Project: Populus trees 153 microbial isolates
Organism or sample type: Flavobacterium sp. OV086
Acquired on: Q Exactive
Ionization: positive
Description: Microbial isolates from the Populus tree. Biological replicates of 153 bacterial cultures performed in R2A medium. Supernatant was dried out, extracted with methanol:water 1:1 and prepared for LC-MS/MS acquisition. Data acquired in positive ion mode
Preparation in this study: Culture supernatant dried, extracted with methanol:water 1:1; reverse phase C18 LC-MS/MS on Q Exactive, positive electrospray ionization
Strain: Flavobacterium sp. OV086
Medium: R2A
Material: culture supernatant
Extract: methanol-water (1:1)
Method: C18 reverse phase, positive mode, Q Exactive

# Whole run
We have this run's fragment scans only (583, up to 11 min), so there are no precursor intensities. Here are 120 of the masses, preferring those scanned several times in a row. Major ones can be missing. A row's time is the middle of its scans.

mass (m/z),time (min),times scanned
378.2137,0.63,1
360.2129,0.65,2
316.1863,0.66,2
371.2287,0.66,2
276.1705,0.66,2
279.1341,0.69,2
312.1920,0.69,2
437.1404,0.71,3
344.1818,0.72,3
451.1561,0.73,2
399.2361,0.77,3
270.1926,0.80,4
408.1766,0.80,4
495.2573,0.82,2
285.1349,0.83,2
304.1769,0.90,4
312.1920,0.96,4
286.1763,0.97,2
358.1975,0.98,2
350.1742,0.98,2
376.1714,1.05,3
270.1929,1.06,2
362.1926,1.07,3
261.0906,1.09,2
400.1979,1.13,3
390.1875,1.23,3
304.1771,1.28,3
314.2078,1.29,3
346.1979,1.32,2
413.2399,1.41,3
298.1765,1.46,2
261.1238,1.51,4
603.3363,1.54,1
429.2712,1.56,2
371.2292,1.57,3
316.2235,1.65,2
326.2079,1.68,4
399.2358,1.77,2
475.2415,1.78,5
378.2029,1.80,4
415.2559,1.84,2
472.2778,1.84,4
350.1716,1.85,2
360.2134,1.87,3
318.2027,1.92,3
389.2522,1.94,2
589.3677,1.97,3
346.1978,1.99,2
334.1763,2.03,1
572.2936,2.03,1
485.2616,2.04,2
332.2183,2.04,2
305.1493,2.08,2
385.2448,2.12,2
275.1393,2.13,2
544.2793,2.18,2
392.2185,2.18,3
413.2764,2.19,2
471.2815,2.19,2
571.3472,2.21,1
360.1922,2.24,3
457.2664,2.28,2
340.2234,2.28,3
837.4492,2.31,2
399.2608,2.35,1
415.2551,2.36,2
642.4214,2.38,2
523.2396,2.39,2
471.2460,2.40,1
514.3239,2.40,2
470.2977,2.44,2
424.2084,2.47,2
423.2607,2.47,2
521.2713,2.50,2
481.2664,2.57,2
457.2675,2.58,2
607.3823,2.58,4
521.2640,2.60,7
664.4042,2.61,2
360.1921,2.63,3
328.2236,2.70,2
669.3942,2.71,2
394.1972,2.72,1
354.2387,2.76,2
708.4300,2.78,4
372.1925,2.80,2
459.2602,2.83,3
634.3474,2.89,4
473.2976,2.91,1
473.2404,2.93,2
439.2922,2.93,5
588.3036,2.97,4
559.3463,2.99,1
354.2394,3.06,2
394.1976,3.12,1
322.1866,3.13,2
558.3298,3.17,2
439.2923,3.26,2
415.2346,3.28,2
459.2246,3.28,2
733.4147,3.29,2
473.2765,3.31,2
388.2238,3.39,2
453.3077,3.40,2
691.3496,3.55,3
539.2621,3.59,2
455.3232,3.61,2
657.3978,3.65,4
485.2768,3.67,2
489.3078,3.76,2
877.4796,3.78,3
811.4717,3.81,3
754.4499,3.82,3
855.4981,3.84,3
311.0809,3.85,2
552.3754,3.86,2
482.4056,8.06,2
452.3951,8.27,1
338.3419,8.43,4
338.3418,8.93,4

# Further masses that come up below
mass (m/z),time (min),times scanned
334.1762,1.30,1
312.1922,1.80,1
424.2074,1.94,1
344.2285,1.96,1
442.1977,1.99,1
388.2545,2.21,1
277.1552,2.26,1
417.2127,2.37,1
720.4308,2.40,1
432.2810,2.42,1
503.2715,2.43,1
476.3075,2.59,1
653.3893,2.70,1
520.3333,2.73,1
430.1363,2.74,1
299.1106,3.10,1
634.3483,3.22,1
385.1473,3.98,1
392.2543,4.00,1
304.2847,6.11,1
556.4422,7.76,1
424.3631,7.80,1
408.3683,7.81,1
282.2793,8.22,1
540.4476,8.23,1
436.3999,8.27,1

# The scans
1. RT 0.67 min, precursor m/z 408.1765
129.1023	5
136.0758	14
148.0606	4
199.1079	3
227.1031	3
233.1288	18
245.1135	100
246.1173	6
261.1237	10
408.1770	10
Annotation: [M+H]+ of C19H25N3O7; probably Tyr-Pro-Glu, NC(Cc1ccc(O)cc1)C(=O)N1CCCC1C(=O)NC(CCC(=O)O)C(=O)O or a near isomer. Likely class: Polypeptides.
Assigned peaks:
  136.0758 C8H10NO+
  233.1288 C13H17N2O2+
  245.1135 C10H17N2O5+
  261.1237 C14H17N2O3+
  408.1770 precursor

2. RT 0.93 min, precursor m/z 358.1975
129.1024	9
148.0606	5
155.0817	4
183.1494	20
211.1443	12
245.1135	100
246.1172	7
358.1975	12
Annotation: Tentatively Ile-Pro-Glu, CCC(C)C(N)C(=O)N1CCCC1C(=O)NC(CCC(=O)O)C(=O)O or a related isomer (C16H27N3O6, [M+H]+).
Candidates for C16H27N3O6 [M+H]+, with the chance of each:
  Ile-Pro-Glu, CCC(C)C(N)C(=O)N1CCCC1C(=O)NC(CCC(=O)O)C(=O)O, p=0.16
  Leu-Pro-Glu, CC(C)CC(N)C(=O)N1CCCC1C(=O)NC(CCC(=O)O)C(=O)O, p=0.10
  none of these, p=0.74
Assigned peaks:
  148.0606 C5H10NO4+
  183.1494 C10H19N2O+
  211.1443 C11H19N2O2+
  245.1135 C10H17N2O5+
  358.1975 precursor

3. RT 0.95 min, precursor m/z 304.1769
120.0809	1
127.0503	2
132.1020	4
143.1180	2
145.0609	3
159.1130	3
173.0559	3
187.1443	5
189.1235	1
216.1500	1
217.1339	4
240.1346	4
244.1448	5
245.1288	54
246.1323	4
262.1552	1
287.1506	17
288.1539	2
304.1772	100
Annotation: Tentatively N=C(N)NCCCC1NC(=O)C(Cc2ccccc2)NC1=O or a related isomer (C15H21N5O2, [M+H]+).
Assigned peaks:
  132.1020 C6H14NO2+
  159.1130 C7H15N2O2+
  187.1443 C9H19N2O2+
  217.1339 C13H17N2O+ loss of C2H5N3O
  244.1448 C14H18N3O+ loss of CH4N2O
  245.1288 C14H17N2O2+ loss of CH5N3
  287.1506 C15H19N4O2+ loss of NH3
  304.1772 precursor

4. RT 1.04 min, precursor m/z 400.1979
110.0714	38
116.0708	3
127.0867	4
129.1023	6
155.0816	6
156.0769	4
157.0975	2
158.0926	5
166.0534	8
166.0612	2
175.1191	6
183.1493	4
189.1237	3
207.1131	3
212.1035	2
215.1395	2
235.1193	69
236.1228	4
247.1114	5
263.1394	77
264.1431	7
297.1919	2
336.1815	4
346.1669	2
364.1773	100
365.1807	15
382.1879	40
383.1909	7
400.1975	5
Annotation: Tentatively NC(Cc1cnc[nH]1)C(=O)N1CCCC1C(=O)NC(Cc1ccccc1)C(=O)O or a related isomer (C20H25N5O4, [M+H]+). Likely class: Polypeptides.
Assigned peaks:
  110.0714 C5H8N3+
  127.0867 C6H11N2O+
  155.0816 C7H11N2O2+
  156.0769 C6H10N3O2+
  158.0926 C6H12N3O2+
  175.1191 C6H15N4O2+
  183.1493 C10H19N2O+
  235.1193 C11H15N4O2+
  263.1394 C14H19N2O3+
  364.1773 C20H22N5O2+ loss of 2 H2O
  382.1879 C20H24N5O3+ loss of H2O
  400.1975 precursor

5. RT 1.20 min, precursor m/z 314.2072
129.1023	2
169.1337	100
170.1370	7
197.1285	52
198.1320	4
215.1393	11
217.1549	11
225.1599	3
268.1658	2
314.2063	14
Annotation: [M+H]+ of C15H27N3O4; probably Pro-Val-Val, CC(C)C(NC(=O)C(NC(=O)C1CCCN1)C(C)C)C(=O)O or a near isomer.
Assigned peaks:
  169.1337 C9H17N2O+
  197.1285 C10H17N2O2+
  215.1393 C10H19N2O3+ loss of C5H9NO
  217.1549 C10H21N2O3+ loss of C5H7NO
  314.2063 precursor

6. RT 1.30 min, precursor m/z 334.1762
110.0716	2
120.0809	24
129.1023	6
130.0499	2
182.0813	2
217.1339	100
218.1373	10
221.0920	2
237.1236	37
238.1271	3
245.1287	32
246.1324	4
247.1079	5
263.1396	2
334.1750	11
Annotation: Tentatively Pro-Phe-Ala, CC(NC(=O)C(Cc1ccccc1)NC(=O)C1CCCN1)C(=O)O or a related isomer (C17H23N3O4, [M+H]+).
Candidates for C17H23N3O4 [M+H]+, with the chance of each:
  Pro-Phe-Ala, CC(NC(=O)C(Cc1ccccc1)NC(=O)C1CCCN1)C(=O)O, p=0.35
  none of these, p=0.65
Assigned peaks:
  217.1339 C13H17N2O+
  237.1236 C12H17N2O3+ loss of C5H7NO
  245.1287 C14H17N2O2+ loss of C3H7NO2
  247.1079 C13H15N2O3+ loss of C4H9NO
  334.1750 precursor

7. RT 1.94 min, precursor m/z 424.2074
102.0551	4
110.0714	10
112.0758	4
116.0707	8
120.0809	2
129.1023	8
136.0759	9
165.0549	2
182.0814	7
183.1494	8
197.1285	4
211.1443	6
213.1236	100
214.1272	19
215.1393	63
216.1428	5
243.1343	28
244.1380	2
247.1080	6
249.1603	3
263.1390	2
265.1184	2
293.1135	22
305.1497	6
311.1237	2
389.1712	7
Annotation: Tentatively Ile-Tyr-Glu, CCC(C)C(N)C(=O)NC(Cc1ccc(O)cc1)C(=O)NC(CCC(=O)O)C(=O)O or a related isomer (C20H29N3O7, [M+H]+).
Assigned peaks:
  110.0714 C5H8N3+
  112.0758 C6H10NO+
  116.0707 C5H10NO2+
  136.0759 C8H10NO+
  182.0814 C9H12NO3+
  183.1494 C10H19N2O+
  211.1443 C11H19N2O2+
  213.1236 C10H17N2O3+
  215.1393 C10H19N2O3+
  243.1343 C11H19N2O4+
  247.1080 C13H15N2O3+
  293.1135 C14H17N2O5+
  305.1497 C16H21N2O4+
  389.1712 C20H25N2O6+ loss of H2O + NH3

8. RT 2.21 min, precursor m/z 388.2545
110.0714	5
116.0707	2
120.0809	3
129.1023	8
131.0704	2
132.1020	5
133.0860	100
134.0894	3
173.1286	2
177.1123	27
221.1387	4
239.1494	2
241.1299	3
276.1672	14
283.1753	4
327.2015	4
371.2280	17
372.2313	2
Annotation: Likely Octaethylene glycol, OCCOCCOCCOCCOCCOCCOCCOCCO (C16H34O9, [M+NH4]+). Likely class: Organooxygen compounds.
Candidates for C16H34O9 [M+NH4]+, with the chance of each:
  Octaethylene glycol, OCCOCCOCCOCCOCCOCCOCCOCCO, p=0.89
  none of these, p=0.11
Assigned peaks:
  133.0860 C6H13O3+
  177.1123 C8H17O4+
  283.1753 C12H27O7+
  327.2015 C14H31O8+ loss of C2H7NO
  371.2280 C16H35O9+ loss of NH3

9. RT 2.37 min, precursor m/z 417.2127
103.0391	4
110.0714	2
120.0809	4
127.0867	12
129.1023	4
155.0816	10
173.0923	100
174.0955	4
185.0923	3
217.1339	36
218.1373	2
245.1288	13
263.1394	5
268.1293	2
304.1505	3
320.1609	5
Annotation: Tentatively O=C(O)CNC(=O)C1CCCN1C(=O)C(Cc1ccccc1)NC(=O)C1CCCN1 or a related isomer (C21H28N4O5, [M+H]+).
Assigned peaks:
  127.0867 C6H11N2O+
  155.0816 C7H11N2O2+
  173.0923 C7H13N2O3+
  217.1339 C13H17N2O+
  245.1288 C14H17N2O2+
  263.1394 C14H19N2O3+
  320.1609 C16H22N3O4+ loss of C5H7NO

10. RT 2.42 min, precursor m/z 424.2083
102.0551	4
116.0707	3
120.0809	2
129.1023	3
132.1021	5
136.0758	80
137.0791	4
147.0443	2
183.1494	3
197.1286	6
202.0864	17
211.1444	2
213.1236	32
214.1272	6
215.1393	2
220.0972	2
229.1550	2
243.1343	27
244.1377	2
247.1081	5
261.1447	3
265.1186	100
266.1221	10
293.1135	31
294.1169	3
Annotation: Tentatively Tyr-Leu-Glu, CC(C)CC(NC(=O)C(N)Cc1ccc(O)cc1)C(=O)NC(CCC(=O)O)C(=O)O or a related isomer (C20H29N3O7, [M+H]+).
Assigned peaks:
  132.1021 C6H14NO2+
  136.0758 C8H10NO+
  197.1286 C10H17N2O2+
  202.0864 C12H12NO2+
  213.1236 C10H17N2O3+
  243.1343 C11H19N2O4+
  247.1081 C13H15N2O3+
  265.1186 C13H17N2O4+
  293.1135 C14H17N2O5+

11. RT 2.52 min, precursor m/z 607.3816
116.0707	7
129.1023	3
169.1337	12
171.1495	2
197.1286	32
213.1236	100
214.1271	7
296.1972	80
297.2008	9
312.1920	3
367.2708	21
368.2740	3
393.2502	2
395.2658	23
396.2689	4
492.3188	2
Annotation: Tentatively CC(C)C(NC(=O)C1CCCN1)C(=O)NC(C(=O)NC(C(=O)N1CCCC1C(=O)N1CCCC1C(=O)O)C(C)C)C(C)C or a related isomer (C30H50N6O7, [M+H]+).
Assigned peaks:
  116.0707 C5H10NO2+
  169.1337 C9H17N2O+
  197.1286 C10H17N2O2+
  213.1236 C10H17N2O3+
  296.1972 C15H26N3O3+
  395.2658 C20H35N4O4+

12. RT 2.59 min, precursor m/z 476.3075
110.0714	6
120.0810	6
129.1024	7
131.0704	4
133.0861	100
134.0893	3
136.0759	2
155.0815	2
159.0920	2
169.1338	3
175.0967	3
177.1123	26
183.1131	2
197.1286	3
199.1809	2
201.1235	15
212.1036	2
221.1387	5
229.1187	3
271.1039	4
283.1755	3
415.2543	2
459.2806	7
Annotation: [M+NH4]+ of C20H42O11; probably decaethylene glycol, OCCOCCOCCOCCOCCOCCOCCOCCOCCOCCO or a near isomer.
Candidates for C20H42O11 [M+NH4]+, with the chance of each:
  decaethylene glycol, OCCOCCOCCOCCOCCOCCOCCOCCOCCOCCO, p=0.37
  none of these, p=0.63
Assigned peaks:
  131.0704 C6H11O3+
  133.0861 C6H13O3+
  177.1123 C8H17O4+
  221.1387 C10H21O5+
  459.2806 C20H43O11+ loss of NH3

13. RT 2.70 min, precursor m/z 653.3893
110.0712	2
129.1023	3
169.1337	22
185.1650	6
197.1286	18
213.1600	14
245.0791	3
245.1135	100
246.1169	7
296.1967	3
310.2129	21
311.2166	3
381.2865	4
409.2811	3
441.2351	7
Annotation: Tentatively CC(C)CC(NC(=O)C(N)C(C)C)C(=O)N1CCCC1C(=O)NC(C(=O)N1CCCC1C(=O)NC(CCC(=O)O)C(=O)O)C(C)C or a related isomer (C31H52N6O9, [M+H]+).
Assigned peaks:
  169.1337 C9H17N2O+
  185.1650 C10H21N2O+
  197.1286 C10H17N2O2+
  213.1600 C11H21N2O2+
  245.1135 C10H17N2O5+
  310.2129 C16H28N3O3+
  441.2351 C20H33N4O7+

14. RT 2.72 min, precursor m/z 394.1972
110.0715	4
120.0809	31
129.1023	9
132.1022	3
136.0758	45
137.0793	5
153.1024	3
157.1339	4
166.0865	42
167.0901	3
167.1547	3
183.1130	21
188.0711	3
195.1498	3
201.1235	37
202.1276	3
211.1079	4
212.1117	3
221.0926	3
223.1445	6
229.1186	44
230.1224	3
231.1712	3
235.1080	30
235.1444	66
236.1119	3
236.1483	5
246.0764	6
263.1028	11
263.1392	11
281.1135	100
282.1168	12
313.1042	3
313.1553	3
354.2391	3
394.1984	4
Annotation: Tentatively Leu-Asp-Phe, CC(C)CC(N)C(=O)NC(CC(=O)O)C(=O)NC(Cc1ccccc1)C(=O)O or a related isomer (C19H27N3O6, [M+H]+).
Assigned peaks:
  110.0715 C5H8N3+
  136.0758 C8H10NO+
  157.1339 C8H17N2O+
  166.0865 C9H12NO2+
  183.1130 C9H15N2O2+
  201.1235 C9H17N2O3+
  211.1079 C10H15N2O3+
  223.1445 C12H19N2O2+
  229.1186 C10H17N2O4+
  235.1080 C12H15N2O3+
  235.1444 C13H19N2O2+
  246.0764 C13H12NO4+
  263.1028 C13H15N2O4+
  263.1392 C14H19N2O3+
  281.1135 C13H17N2O5+
  394.1984 precursor

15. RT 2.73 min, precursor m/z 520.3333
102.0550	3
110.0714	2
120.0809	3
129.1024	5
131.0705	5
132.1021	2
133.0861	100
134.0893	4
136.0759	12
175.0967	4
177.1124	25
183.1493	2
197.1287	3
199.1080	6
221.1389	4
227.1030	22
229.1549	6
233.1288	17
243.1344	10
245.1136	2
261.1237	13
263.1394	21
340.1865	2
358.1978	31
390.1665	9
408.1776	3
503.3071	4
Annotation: [M+NH4]+ of C22H46O12; probably undecaethylene glycol, OCCOCCOCCOCCOCCOCCOCCOCCOCCOCCOCCO or a near isomer. Likely class: Organooxygen compounds.
Candidates for C22H46O12 [M+NH4]+, with the chance of each:
  undecaethylene glycol, OCCOCCOCCOCCOCCOCCOCCOCCOCCOCCOCCO, p=0.39
  none of these, p=0.61
Assigned peaks:
  131.0705 C6H11O3+
  133.0861 C6H13O3+
  177.1124 C8H17O4+
  221.1389 C10H21O5+

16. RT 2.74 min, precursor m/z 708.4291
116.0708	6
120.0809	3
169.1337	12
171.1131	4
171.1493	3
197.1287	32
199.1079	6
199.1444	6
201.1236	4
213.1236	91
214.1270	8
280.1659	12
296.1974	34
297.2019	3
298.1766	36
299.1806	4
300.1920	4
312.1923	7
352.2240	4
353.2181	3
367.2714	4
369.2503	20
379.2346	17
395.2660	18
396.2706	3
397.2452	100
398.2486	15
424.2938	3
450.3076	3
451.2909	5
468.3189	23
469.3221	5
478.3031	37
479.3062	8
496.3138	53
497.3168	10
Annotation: [M+H]+ of C34H57N7O9; probably CC(C)C(NC(=O)C(NC(=O)C1CCCN1C(=O)C(N)C(C)O)C(C)C)C(=O)NC(C(=O)N1CCCC1C(=O)N1CCCC1C(=O)O)C(C)C or a near isomer. Likely class: Polypeptides.
Assigned peaks:
  116.0708 C5H10NO2+
  169.1337 C9H17N2O+
  171.1131 C8H15N2O2+
  197.1287 C10H17N2O2+
  199.1079 C9H15N2O3+
  199.1444 C10H19N2O2+
  201.1236 C9H17N2O3+
  213.1236 C10H17N2O3+
  280.1659 C14H22N3O3+
  296.1974 C15H26N3O3+
  300.1920 C14H26N3O4+
  369.2503 C18H33N4O4+
  379.2346 C19H31N4O4+
  395.2660 C20H35N4O4+
  397.2452 C19H33N4O5+
  496.3138 C24H42N5O6+

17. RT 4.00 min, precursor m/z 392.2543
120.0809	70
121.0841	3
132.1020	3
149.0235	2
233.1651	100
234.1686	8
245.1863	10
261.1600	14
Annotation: Tentatively Phe-Leu-Leu, CC(C)CC(NC(=O)C(CC(C)C)NC(=O)C(N)Cc1ccccc1)C(=O)O or a related isomer (C21H33N3O4, [M+H]+).
Candidates for C21H33N3O4 [M+H]+, with the chance of each:
  Phe-Leu-Leu, CC(C)CC(NC(=O)C(CC(C)C)NC(=O)C(N)Cc1ccccc1)C(=O)O, p=0.34
  Phe-Leu-Ile, CCC(C)C(NC(=O)C(CC(C)C)NC(=O)C(N)Cc1ccccc1)C(=O)O, p=0.14
  Phe-Ile-Leu, CCC(C)C(NC(=O)C(N)Cc1ccccc1)C(=O)NC(CC(C)C)C(=O)O, p=0.08
  Phe-Ile-Ile, CCC(C)C(NC(=O)C(NC(=O)C(N)Cc1ccccc1)C(C)CC)C(=O)O, p=0.05
  none of these, p=0.39
Assigned peaks:
  233.1651 C14H21N2O+
  245.1863 C12H25N2O3+
  261.1600 C15H21N2O2+

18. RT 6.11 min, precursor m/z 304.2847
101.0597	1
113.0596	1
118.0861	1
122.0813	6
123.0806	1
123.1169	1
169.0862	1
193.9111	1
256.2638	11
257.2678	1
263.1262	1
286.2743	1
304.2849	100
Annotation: Tentatively N,N-bis(2-hydroxyethyl)tridecan-1-amine oxide, CCCCCCCCCCCCC[N+]([O-])(CCO)CCO or a related isomer (C17H37NO3, [M+H]+). Likely class: Organonitrogen compounds.
Assigned peaks:
  101.0597 C5H9O2+
  113.0596 C6H9O2+
  118.0861 C5H12NO2+
  122.0813 C4H12NO3+
  123.0806 C8H11O+
  123.1169 C9H15+
  256.2638 C16H34NO+ loss of CH4O2
  286.2743 C17H36NO2+ loss of H2O
  304.2849 precursor

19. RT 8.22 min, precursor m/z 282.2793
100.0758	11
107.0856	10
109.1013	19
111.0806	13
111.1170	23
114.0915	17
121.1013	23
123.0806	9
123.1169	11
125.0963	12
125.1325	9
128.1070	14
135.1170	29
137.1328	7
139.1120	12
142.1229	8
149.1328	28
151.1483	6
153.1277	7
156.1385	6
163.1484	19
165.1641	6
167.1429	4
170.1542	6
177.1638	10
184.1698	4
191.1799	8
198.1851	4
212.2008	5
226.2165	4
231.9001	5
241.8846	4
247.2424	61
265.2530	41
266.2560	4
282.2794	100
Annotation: Tentatively the lipid FA 18:1 amide (C18H35NO, [M+H]+).
Assigned peaks:
  100.0758 C5H10NO+
  107.0856 C8H11+
  109.1013 C8H13+
  111.0806 C7H11O+
  111.1170 C8H15+
  114.0915 C6H12NO+
  121.1013 C9H13+
  123.0806 C8H11O+
  123.1169 C9H15+
  125.0963 C8H13O+
  125.1325 C9H17+
  128.1070 C7H14NO+
  135.1170 C10H15+
  137.1328 C10H17+
  139.1120 C9H15O+
  142.1229 C8H16NO+
  149.1328 C11H17+
  151.1483 C11H19+
  153.1277 C10H17O+
  156.1385 C9H18NO+
  165.1641 C12H21+
  167.1429 C11H19O+
  170.1542 C10H20NO+
  184.1698 C11H22NO+ loss of C7H14
  198.1851 C12H24NO+ loss of C6H12
  212.2008 C13H26NO+ loss of C5H10
  226.2165 C14H28NO+ loss of C4H8
  247.2424 C18H31+ loss of H2O + NH3
  265.2530 C18H33O+ loss of NH3
  282.2794 precursor

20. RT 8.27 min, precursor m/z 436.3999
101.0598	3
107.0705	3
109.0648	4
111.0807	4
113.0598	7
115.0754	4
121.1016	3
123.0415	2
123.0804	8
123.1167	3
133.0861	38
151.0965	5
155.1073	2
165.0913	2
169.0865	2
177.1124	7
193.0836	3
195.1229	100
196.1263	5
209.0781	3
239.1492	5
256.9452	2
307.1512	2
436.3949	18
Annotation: Tentatively 2-[2-[2-(2-hexadecoxyethoxy)ethoxy]ethoxy]ethanol, CCCCCCCCCCCCCCCCOCCOCCOCCOCCO or a related isomer (C24H50O5, [M+NH4]+). Likely class: Organooxygen compounds.
Assigned peaks:
  109.0648 C7H9O+
  113.0598 C6H9O2+
  123.0804 C8H11O+
  151.0965 C6H15O4+
  195.1229 C8H19O5+
  436.3949 precursor

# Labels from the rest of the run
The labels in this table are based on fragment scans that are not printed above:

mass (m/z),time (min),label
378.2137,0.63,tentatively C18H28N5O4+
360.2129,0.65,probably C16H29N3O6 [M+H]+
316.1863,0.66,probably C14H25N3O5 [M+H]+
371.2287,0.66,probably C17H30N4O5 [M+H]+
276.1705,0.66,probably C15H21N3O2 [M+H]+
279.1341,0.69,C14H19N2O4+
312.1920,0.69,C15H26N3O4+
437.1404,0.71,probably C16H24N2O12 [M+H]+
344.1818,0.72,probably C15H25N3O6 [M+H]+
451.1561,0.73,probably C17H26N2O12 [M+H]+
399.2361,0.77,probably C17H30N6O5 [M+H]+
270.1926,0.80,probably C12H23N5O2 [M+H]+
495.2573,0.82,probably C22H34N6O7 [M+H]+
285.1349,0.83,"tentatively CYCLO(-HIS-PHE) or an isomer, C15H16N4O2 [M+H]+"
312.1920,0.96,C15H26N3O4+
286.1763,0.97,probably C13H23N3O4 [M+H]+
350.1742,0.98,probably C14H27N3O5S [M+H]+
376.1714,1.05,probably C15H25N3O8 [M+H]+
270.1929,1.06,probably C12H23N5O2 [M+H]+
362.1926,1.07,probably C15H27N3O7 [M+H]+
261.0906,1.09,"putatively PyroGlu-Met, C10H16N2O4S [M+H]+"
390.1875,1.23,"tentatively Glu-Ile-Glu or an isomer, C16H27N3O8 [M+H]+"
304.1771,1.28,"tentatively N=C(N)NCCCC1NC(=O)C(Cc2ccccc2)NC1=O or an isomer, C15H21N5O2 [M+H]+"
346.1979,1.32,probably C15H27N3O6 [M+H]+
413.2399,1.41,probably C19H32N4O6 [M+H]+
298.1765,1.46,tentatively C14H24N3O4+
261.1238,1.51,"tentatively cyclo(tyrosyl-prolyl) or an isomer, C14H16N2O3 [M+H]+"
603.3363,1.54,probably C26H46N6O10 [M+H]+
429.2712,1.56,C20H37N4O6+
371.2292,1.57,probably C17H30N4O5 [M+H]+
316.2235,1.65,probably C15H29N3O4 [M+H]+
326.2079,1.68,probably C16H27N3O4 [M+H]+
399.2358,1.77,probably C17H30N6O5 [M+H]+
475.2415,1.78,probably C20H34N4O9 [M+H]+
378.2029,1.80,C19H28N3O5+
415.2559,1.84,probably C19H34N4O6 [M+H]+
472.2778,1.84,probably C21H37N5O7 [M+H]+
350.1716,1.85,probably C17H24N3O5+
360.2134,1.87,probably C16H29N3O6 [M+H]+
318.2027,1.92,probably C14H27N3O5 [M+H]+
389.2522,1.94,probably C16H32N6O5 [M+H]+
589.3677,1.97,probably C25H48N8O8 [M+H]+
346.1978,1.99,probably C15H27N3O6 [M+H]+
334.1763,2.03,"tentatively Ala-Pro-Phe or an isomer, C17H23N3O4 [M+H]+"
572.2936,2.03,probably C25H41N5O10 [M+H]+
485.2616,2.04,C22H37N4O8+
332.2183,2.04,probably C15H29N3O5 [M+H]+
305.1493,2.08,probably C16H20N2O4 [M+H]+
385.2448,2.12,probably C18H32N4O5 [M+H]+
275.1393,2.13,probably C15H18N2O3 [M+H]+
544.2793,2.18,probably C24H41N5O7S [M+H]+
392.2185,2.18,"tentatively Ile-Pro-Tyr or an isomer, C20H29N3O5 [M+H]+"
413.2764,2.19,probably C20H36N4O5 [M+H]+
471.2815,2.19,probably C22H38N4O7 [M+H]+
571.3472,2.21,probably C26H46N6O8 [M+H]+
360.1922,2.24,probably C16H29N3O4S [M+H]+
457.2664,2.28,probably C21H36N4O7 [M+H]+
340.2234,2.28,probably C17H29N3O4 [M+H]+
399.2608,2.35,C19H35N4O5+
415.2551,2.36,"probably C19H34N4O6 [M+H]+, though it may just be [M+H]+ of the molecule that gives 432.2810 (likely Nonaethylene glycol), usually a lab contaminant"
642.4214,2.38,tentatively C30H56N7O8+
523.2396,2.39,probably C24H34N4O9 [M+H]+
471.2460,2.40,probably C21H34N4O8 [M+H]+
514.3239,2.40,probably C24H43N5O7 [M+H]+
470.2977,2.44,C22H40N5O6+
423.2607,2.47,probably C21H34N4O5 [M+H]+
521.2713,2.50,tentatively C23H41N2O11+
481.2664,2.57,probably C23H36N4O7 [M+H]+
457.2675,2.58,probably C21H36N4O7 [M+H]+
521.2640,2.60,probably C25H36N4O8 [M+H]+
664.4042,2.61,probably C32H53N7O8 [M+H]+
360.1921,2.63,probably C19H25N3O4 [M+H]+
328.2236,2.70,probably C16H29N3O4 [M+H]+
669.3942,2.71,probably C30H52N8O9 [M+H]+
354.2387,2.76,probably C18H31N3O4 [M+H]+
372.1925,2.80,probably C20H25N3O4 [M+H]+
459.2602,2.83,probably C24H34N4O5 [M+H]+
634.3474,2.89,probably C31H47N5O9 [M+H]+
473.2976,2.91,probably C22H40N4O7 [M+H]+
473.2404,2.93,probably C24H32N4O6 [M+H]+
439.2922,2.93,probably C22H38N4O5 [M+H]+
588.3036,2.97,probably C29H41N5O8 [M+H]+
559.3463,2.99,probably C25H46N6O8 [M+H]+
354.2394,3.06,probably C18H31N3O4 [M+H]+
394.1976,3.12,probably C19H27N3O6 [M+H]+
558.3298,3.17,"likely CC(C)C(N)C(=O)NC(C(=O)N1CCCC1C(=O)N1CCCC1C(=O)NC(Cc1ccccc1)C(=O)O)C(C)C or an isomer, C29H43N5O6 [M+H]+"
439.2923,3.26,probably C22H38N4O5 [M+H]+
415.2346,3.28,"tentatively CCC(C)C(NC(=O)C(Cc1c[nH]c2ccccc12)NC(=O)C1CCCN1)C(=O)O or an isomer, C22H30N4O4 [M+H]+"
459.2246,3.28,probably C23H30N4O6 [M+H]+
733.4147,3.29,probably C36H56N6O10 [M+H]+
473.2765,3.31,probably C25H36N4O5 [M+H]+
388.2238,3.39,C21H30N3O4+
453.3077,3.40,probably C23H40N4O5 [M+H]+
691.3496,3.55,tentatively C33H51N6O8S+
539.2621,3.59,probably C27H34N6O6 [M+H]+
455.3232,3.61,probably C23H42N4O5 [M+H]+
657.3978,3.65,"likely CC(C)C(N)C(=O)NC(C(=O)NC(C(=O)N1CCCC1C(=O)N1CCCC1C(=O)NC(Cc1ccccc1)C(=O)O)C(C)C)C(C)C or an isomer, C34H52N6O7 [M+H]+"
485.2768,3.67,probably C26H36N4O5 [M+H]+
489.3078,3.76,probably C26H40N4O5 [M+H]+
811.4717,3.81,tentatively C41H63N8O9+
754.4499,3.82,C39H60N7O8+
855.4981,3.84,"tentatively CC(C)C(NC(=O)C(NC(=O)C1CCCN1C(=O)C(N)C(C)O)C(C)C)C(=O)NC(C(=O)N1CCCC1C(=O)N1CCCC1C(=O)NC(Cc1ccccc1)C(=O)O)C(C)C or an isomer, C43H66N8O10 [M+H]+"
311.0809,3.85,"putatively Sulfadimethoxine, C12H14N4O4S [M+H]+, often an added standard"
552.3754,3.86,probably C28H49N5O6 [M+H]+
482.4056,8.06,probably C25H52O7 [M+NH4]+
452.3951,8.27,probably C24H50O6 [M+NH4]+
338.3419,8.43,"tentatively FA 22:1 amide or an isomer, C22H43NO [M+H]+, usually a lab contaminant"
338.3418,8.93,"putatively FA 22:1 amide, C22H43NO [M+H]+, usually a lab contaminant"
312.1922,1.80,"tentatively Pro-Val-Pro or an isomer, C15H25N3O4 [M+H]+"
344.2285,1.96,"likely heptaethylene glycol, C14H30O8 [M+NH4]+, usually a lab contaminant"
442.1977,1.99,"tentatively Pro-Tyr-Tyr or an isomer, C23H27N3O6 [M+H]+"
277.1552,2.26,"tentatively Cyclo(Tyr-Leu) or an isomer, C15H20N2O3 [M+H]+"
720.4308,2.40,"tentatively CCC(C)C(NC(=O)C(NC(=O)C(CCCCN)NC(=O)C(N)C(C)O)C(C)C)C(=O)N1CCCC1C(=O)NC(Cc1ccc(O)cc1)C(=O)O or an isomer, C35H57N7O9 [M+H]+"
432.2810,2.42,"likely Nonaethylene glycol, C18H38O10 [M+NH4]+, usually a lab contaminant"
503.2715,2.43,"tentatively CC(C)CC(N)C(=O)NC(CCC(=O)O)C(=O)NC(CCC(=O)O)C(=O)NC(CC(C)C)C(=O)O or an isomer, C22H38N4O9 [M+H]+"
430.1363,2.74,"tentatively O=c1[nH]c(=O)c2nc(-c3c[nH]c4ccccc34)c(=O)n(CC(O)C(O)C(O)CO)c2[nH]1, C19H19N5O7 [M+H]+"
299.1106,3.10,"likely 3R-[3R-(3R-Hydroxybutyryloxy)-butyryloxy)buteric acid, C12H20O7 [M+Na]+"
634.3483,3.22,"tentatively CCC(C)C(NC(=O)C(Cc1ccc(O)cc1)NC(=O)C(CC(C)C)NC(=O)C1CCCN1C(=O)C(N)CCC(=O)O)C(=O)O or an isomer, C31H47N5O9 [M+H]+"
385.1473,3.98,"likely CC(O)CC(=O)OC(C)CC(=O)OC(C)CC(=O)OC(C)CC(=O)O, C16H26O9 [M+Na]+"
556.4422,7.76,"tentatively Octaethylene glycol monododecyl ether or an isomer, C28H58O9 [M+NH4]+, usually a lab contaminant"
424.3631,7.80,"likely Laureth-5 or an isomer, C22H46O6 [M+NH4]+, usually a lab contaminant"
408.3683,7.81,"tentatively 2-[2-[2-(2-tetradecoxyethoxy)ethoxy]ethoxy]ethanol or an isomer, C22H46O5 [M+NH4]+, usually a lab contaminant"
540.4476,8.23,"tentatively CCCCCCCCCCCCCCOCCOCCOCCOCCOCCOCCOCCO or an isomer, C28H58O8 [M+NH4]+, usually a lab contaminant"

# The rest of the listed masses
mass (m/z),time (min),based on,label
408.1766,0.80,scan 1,"likely Tyr-Pro-Glu or an isomer, C19H25N3O7 [M+H]+"
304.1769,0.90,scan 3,"tentatively N=C(N)NCCCC1NC(=O)C(Cc2ccccc2)NC1=O or an isomer, C15H21N5O2 [M+H]+"
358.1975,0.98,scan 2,"tentatively Ile-Pro-Glu or an isomer, C16H27N3O6 [M+H]+"
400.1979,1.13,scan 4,"tentatively NC(Cc1cnc[nH]1)C(=O)N1CCCC1C(=O)NC(Cc1ccccc1)C(=O)O or an isomer, C20H25N5O4 [M+H]+"
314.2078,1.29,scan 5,"likely Pro-Val-Val or an isomer, C15H27N3O4 [M+H]+"
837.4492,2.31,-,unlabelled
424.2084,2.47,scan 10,"tentatively Tyr-Leu-Glu or an isomer, C20H29N3O7 [M+H]+"
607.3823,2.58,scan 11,"tentatively CC(C)C(NC(=O)C1CCCN1)C(=O)NC(C(=O)NC(C(=O)N1CCCC1C(=O)N1CCCC1C(=O)O)C(C)C)C(C)C or an isomer, C30H50N6O7 [M+H]+"
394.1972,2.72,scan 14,"tentatively Leu-Asp-Phe or an isomer, C19H27N3O6 [M+H]+"
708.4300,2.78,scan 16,"likely CC(C)C(NC(=O)C(NC(=O)C1CCCN1C(=O)C(N)C(C)O)C(C)C)C(=O)NC(C(=O)N1CCCC1C(=O)N1CCCC1C(=O)O)C(C)C or an isomer, C34H57N7O9 [M+H]+"
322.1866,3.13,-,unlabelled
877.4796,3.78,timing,probably [M+Na]+ of the molecule that gives 855.4981 (C43H66N8O10)
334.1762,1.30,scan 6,"tentatively Pro-Phe-Ala or an isomer, C17H23N3O4 [M+H]+"
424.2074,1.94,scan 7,"tentatively Ile-Tyr-Glu or an isomer, C20H29N3O7 [M+H]+"
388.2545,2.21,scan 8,"likely Octaethylene glycol, C16H34O9 [M+NH4]+, usually a lab contaminant"
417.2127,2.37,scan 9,"tentatively O=C(O)CNC(=O)C1CCCN1C(=O)C(Cc1ccccc1)NC(=O)C1CCCN1 or an isomer, C21H28N4O5 [M+H]+"
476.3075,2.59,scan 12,"likely decaethylene glycol or an isomer, C20H42O11 [M+NH4]+, usually a lab contaminant"
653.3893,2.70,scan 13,"tentatively CC(C)CC(NC(=O)C(N)C(C)C)C(=O)N1CCCC1C(=O)NC(C(=O)N1CCCC1C(=O)NC(CCC(=O)O)C(=O)O)C(C)C or an isomer, C31H52N6O9 [M+H]+"
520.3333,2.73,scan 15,"likely undecaethylene glycol or an isomer, C22H46O12 [M+NH4]+, usually a lab contaminant"
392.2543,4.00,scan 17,"tentatively Phe-Leu-Leu or an isomer, C21H33N3O4 [M+H]+"
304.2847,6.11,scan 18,"tentatively N,N-bis(2-hydroxyethyl)tridecan-1-amine oxide or an isomer, C17H37NO3 [M+H]+, usually a lab contaminant"
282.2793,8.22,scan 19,"tentatively FA 18:1 amide, C18H35NO [M+H]+, usually a lab contaminant"
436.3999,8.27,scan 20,"tentatively 2-[2-[2-(2-hexadecoxyethoxy)ethoxy]ethoxy]ethanol or an isomer, C24H50O5 [M+NH4]+, usually a lab contaminant"

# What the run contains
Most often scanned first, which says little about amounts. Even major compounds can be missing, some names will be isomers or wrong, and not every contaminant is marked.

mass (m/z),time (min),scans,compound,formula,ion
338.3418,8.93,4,"putatively FA 22:1 amide, usually a lab contaminant",C22H43NO,[M+H]+
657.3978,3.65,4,likely CC(C)C(N)C(=O)NC(C(=O)NC(C(=O)N1CCCC1C(=O)N1CCCC1C(=O)NC(Cc1ccccc1)C(=O)O)C(C)C)C(C)C or an isomer,C34H52N6O7,[M+H]+
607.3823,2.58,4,tentatively CC(C)C(NC(=O)C1CCCN1)C(=O)NC(C(=O)NC(C(=O)N1CCCC1C(=O)N1CCCC1C(=O)O)C(C)C)C(C)C or an isomer,C30H50N6O7,[M+H]+
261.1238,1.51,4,tentatively cyclo(tyrosyl-prolyl) or an isomer,C14H16N2O3,[M+H]+
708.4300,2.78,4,likely CC(C)C(NC(=O)C(NC(=O)C1CCCN1C(=O)C(N)C(C)O)C(C)C)C(=O)NC(C(=O)N1CCCC1C(=O)N1CCCC1C(=O)O)C(C)C or an isomer,C34H57N7O9,[M+H]+
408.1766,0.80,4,likely Tyr-Pro-Glu or an isomer,C19H25N3O7,[M+H]+
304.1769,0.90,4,tentatively N=C(N)NCCCC1NC(=O)C(Cc2ccccc2)NC1=O or an isomer,C15H21N5O2,[M+H]+
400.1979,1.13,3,tentatively NC(Cc1cnc[nH]1)C(=O)N1CCCC1C(=O)NC(Cc1ccccc1)C(=O)O or an isomer,C20H25N5O4,[M+H]+
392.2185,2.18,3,tentatively Ile-Pro-Tyr or an isomer,C20H29N3O5,[M+H]+
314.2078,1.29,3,likely Pro-Val-Val or an isomer,C15H27N3O4,[M+H]+
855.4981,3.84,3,tentatively CC(C)C(NC(=O)C(NC(=O)C1CCCN1C(=O)C(N)C(C)O)C(C)C)C(=O)NC(C(=O)N1CCCC1C(=O)N1CCCC1C(=O)NC(Cc1ccccc1)C(=O)O)C(C)C or an isomer,C43H66N8O10,[M+H]+
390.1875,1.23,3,tentatively Glu-Ile-Glu or an isomer,C16H27N3O8,[M+H]+
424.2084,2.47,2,tentatively Tyr-Leu-Glu or an isomer,C20H29N3O7,[M+H]+
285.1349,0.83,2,tentatively CYCLO(-HIS-PHE) or an isomer,C15H16N4O2,[M+H]+
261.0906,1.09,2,putatively PyroGlu-Met,C10H16N2O4S,[M+H]+
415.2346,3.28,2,tentatively CCC(C)C(NC(=O)C(Cc1c[nH]c2ccccc12)NC(=O)C1CCCN1)C(=O)O or an isomer,C22H30N4O4,[M+H]+
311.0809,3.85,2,"putatively Sulfadimethoxine, often an added standard",C12H14N4O4S,[M+H]+
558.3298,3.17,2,likely CC(C)C(N)C(=O)NC(C(=O)N1CCCC1C(=O)N1CCCC1C(=O)NC(Cc1ccccc1)C(=O)O)C(C)C or an isomer,C29H43N5O6,[M+H]+
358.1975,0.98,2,tentatively Ile-Pro-Glu or an isomer,C16H27N3O6,[M+H]+
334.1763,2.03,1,tentatively Ala-Pro-Phe or an isomer,C17H23N3O4,[M+H]+
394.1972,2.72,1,tentatively Leu-Asp-Phe or an isomer,C19H27N3O6,[M+H]+
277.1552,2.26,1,tentatively Cyclo(Tyr-Leu) or an isomer,C15H20N2O3,[M+H]+
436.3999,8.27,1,"tentatively 2-[2-[2-(2-hexadecoxyethoxy)ethoxy]ethoxy]ethanol or an isomer, usually a lab contaminant",C24H50O5,[M+NH4]+
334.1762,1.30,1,tentatively Pro-Phe-Ala or an isomer,C17H23N3O4,[M+H]+
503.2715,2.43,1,tentatively CC(C)CC(N)C(=O)NC(CCC(=O)O)C(=O)NC(CCC(=O)O)C(=O)NC(CC(C)C)C(=O)O or an isomer,C22H38N4O9,[M+H]+
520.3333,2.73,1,"likely undecaethylene glycol or an isomer, usually a lab contaminant",C22H46O12,[M+NH4]+
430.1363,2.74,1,tentatively O=c1[nH]c(=O)c2nc(-c3c[nH]c4ccccc34)c(=O)n(CC(O)C(O)C(O)CO)c2[nH]1,C19H19N5O7,[M+H]+
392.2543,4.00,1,tentatively Phe-Leu-Leu or an isomer,C21H33N3O4,[M+H]+
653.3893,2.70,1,tentatively CC(C)CC(NC(=O)C(N)C(C)C)C(=O)N1CCCC1C(=O)NC(C(=O)N1CCCC1C(=O)NC(CCC(=O)O)C(=O)O)C(C)C or an isomer,C31H52N6O9,[M+H]+
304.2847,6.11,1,"tentatively N,N-bis(2-hydroxyethyl)tridecan-1-amine oxide or an isomer, usually a lab contaminant",C17H37NO3,[M+H]+
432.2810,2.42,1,"likely Nonaethylene glycol, usually a lab contaminant",C18H38O10,[M+NH4]+
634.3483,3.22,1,tentatively CCC(C)C(NC(=O)C(Cc1ccc(O)cc1)NC(=O)C(CC(C)C)NC(=O)C1CCCN1C(=O)C(N)CCC(=O)O)C(=O)O or an isomer,C31H47N5O9,[M+H]+
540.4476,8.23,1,"tentatively CCCCCCCCCCCCCCOCCOCCOCCOCCOCCOCCOCCO or an isomer, usually a lab contaminant",C28H58O8,[M+NH4]+
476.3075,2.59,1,"likely decaethylene glycol or an isomer, usually a lab contaminant",C20H42O11,[M+NH4]+
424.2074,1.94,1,tentatively Ile-Tyr-Glu or an isomer,C20H29N3O7,[M+H]+
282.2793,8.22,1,"tentatively FA 18:1 amide, usually a lab contaminant",C18H35NO,[M+H]+
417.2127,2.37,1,tentatively O=C(O)CNC(=O)C1CCCN1C(=O)C(Cc1ccccc1)NC(=O)C1CCCN1 or an isomer,C21H28N4O5,[M+H]+
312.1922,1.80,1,tentatively Pro-Val-Pro or an isomer,C15H25N3O4,[M+H]+
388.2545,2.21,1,"likely Octaethylene glycol, usually a lab contaminant",C16H34O9,[M+NH4]+
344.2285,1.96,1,"likely heptaethylene glycol, usually a lab contaminant",C14H30O8,[M+NH4]+
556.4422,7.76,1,"tentatively Octaethylene glycol monododecyl ether or an isomer, usually a lab contaminant",C28H58O9,[M+NH4]+
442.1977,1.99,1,tentatively Pro-Tyr-Tyr or an isomer,C23H27N3O6,[M+H]+
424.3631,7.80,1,"likely Laureth-5 or an isomer, usually a lab contaminant",C22H46O6,[M+NH4]+
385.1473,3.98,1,likely CC(O)CC(=O)OC(C)CC(=O)OC(C)CC(=O)OC(C)CC(=O)O,C16H26O9,[M+Na]+
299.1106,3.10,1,likely 3R-[3R-(3R-Hydroxybutyryloxy)-butyryloxy)buteric acid,C12H20O7,[M+Na]+
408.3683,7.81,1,"tentatively 2-[2-[2-(2-tetradecoxyethoxy)ethoxy]ethoxy]ethanol or an isomer, usually a lab contaminant",C22H46O5,[M+NH4]+
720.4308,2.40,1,tentatively CCC(C)C(NC(=O)C(NC(=O)C(CCCCN)NC(=O)C(N)C(C)O)C(C)C)C(=O)N1CCCC1C(=O)NC(Cc1ccc(O)cc1)C(=O)O or an isomer,C35H57N7O9,[M+H]+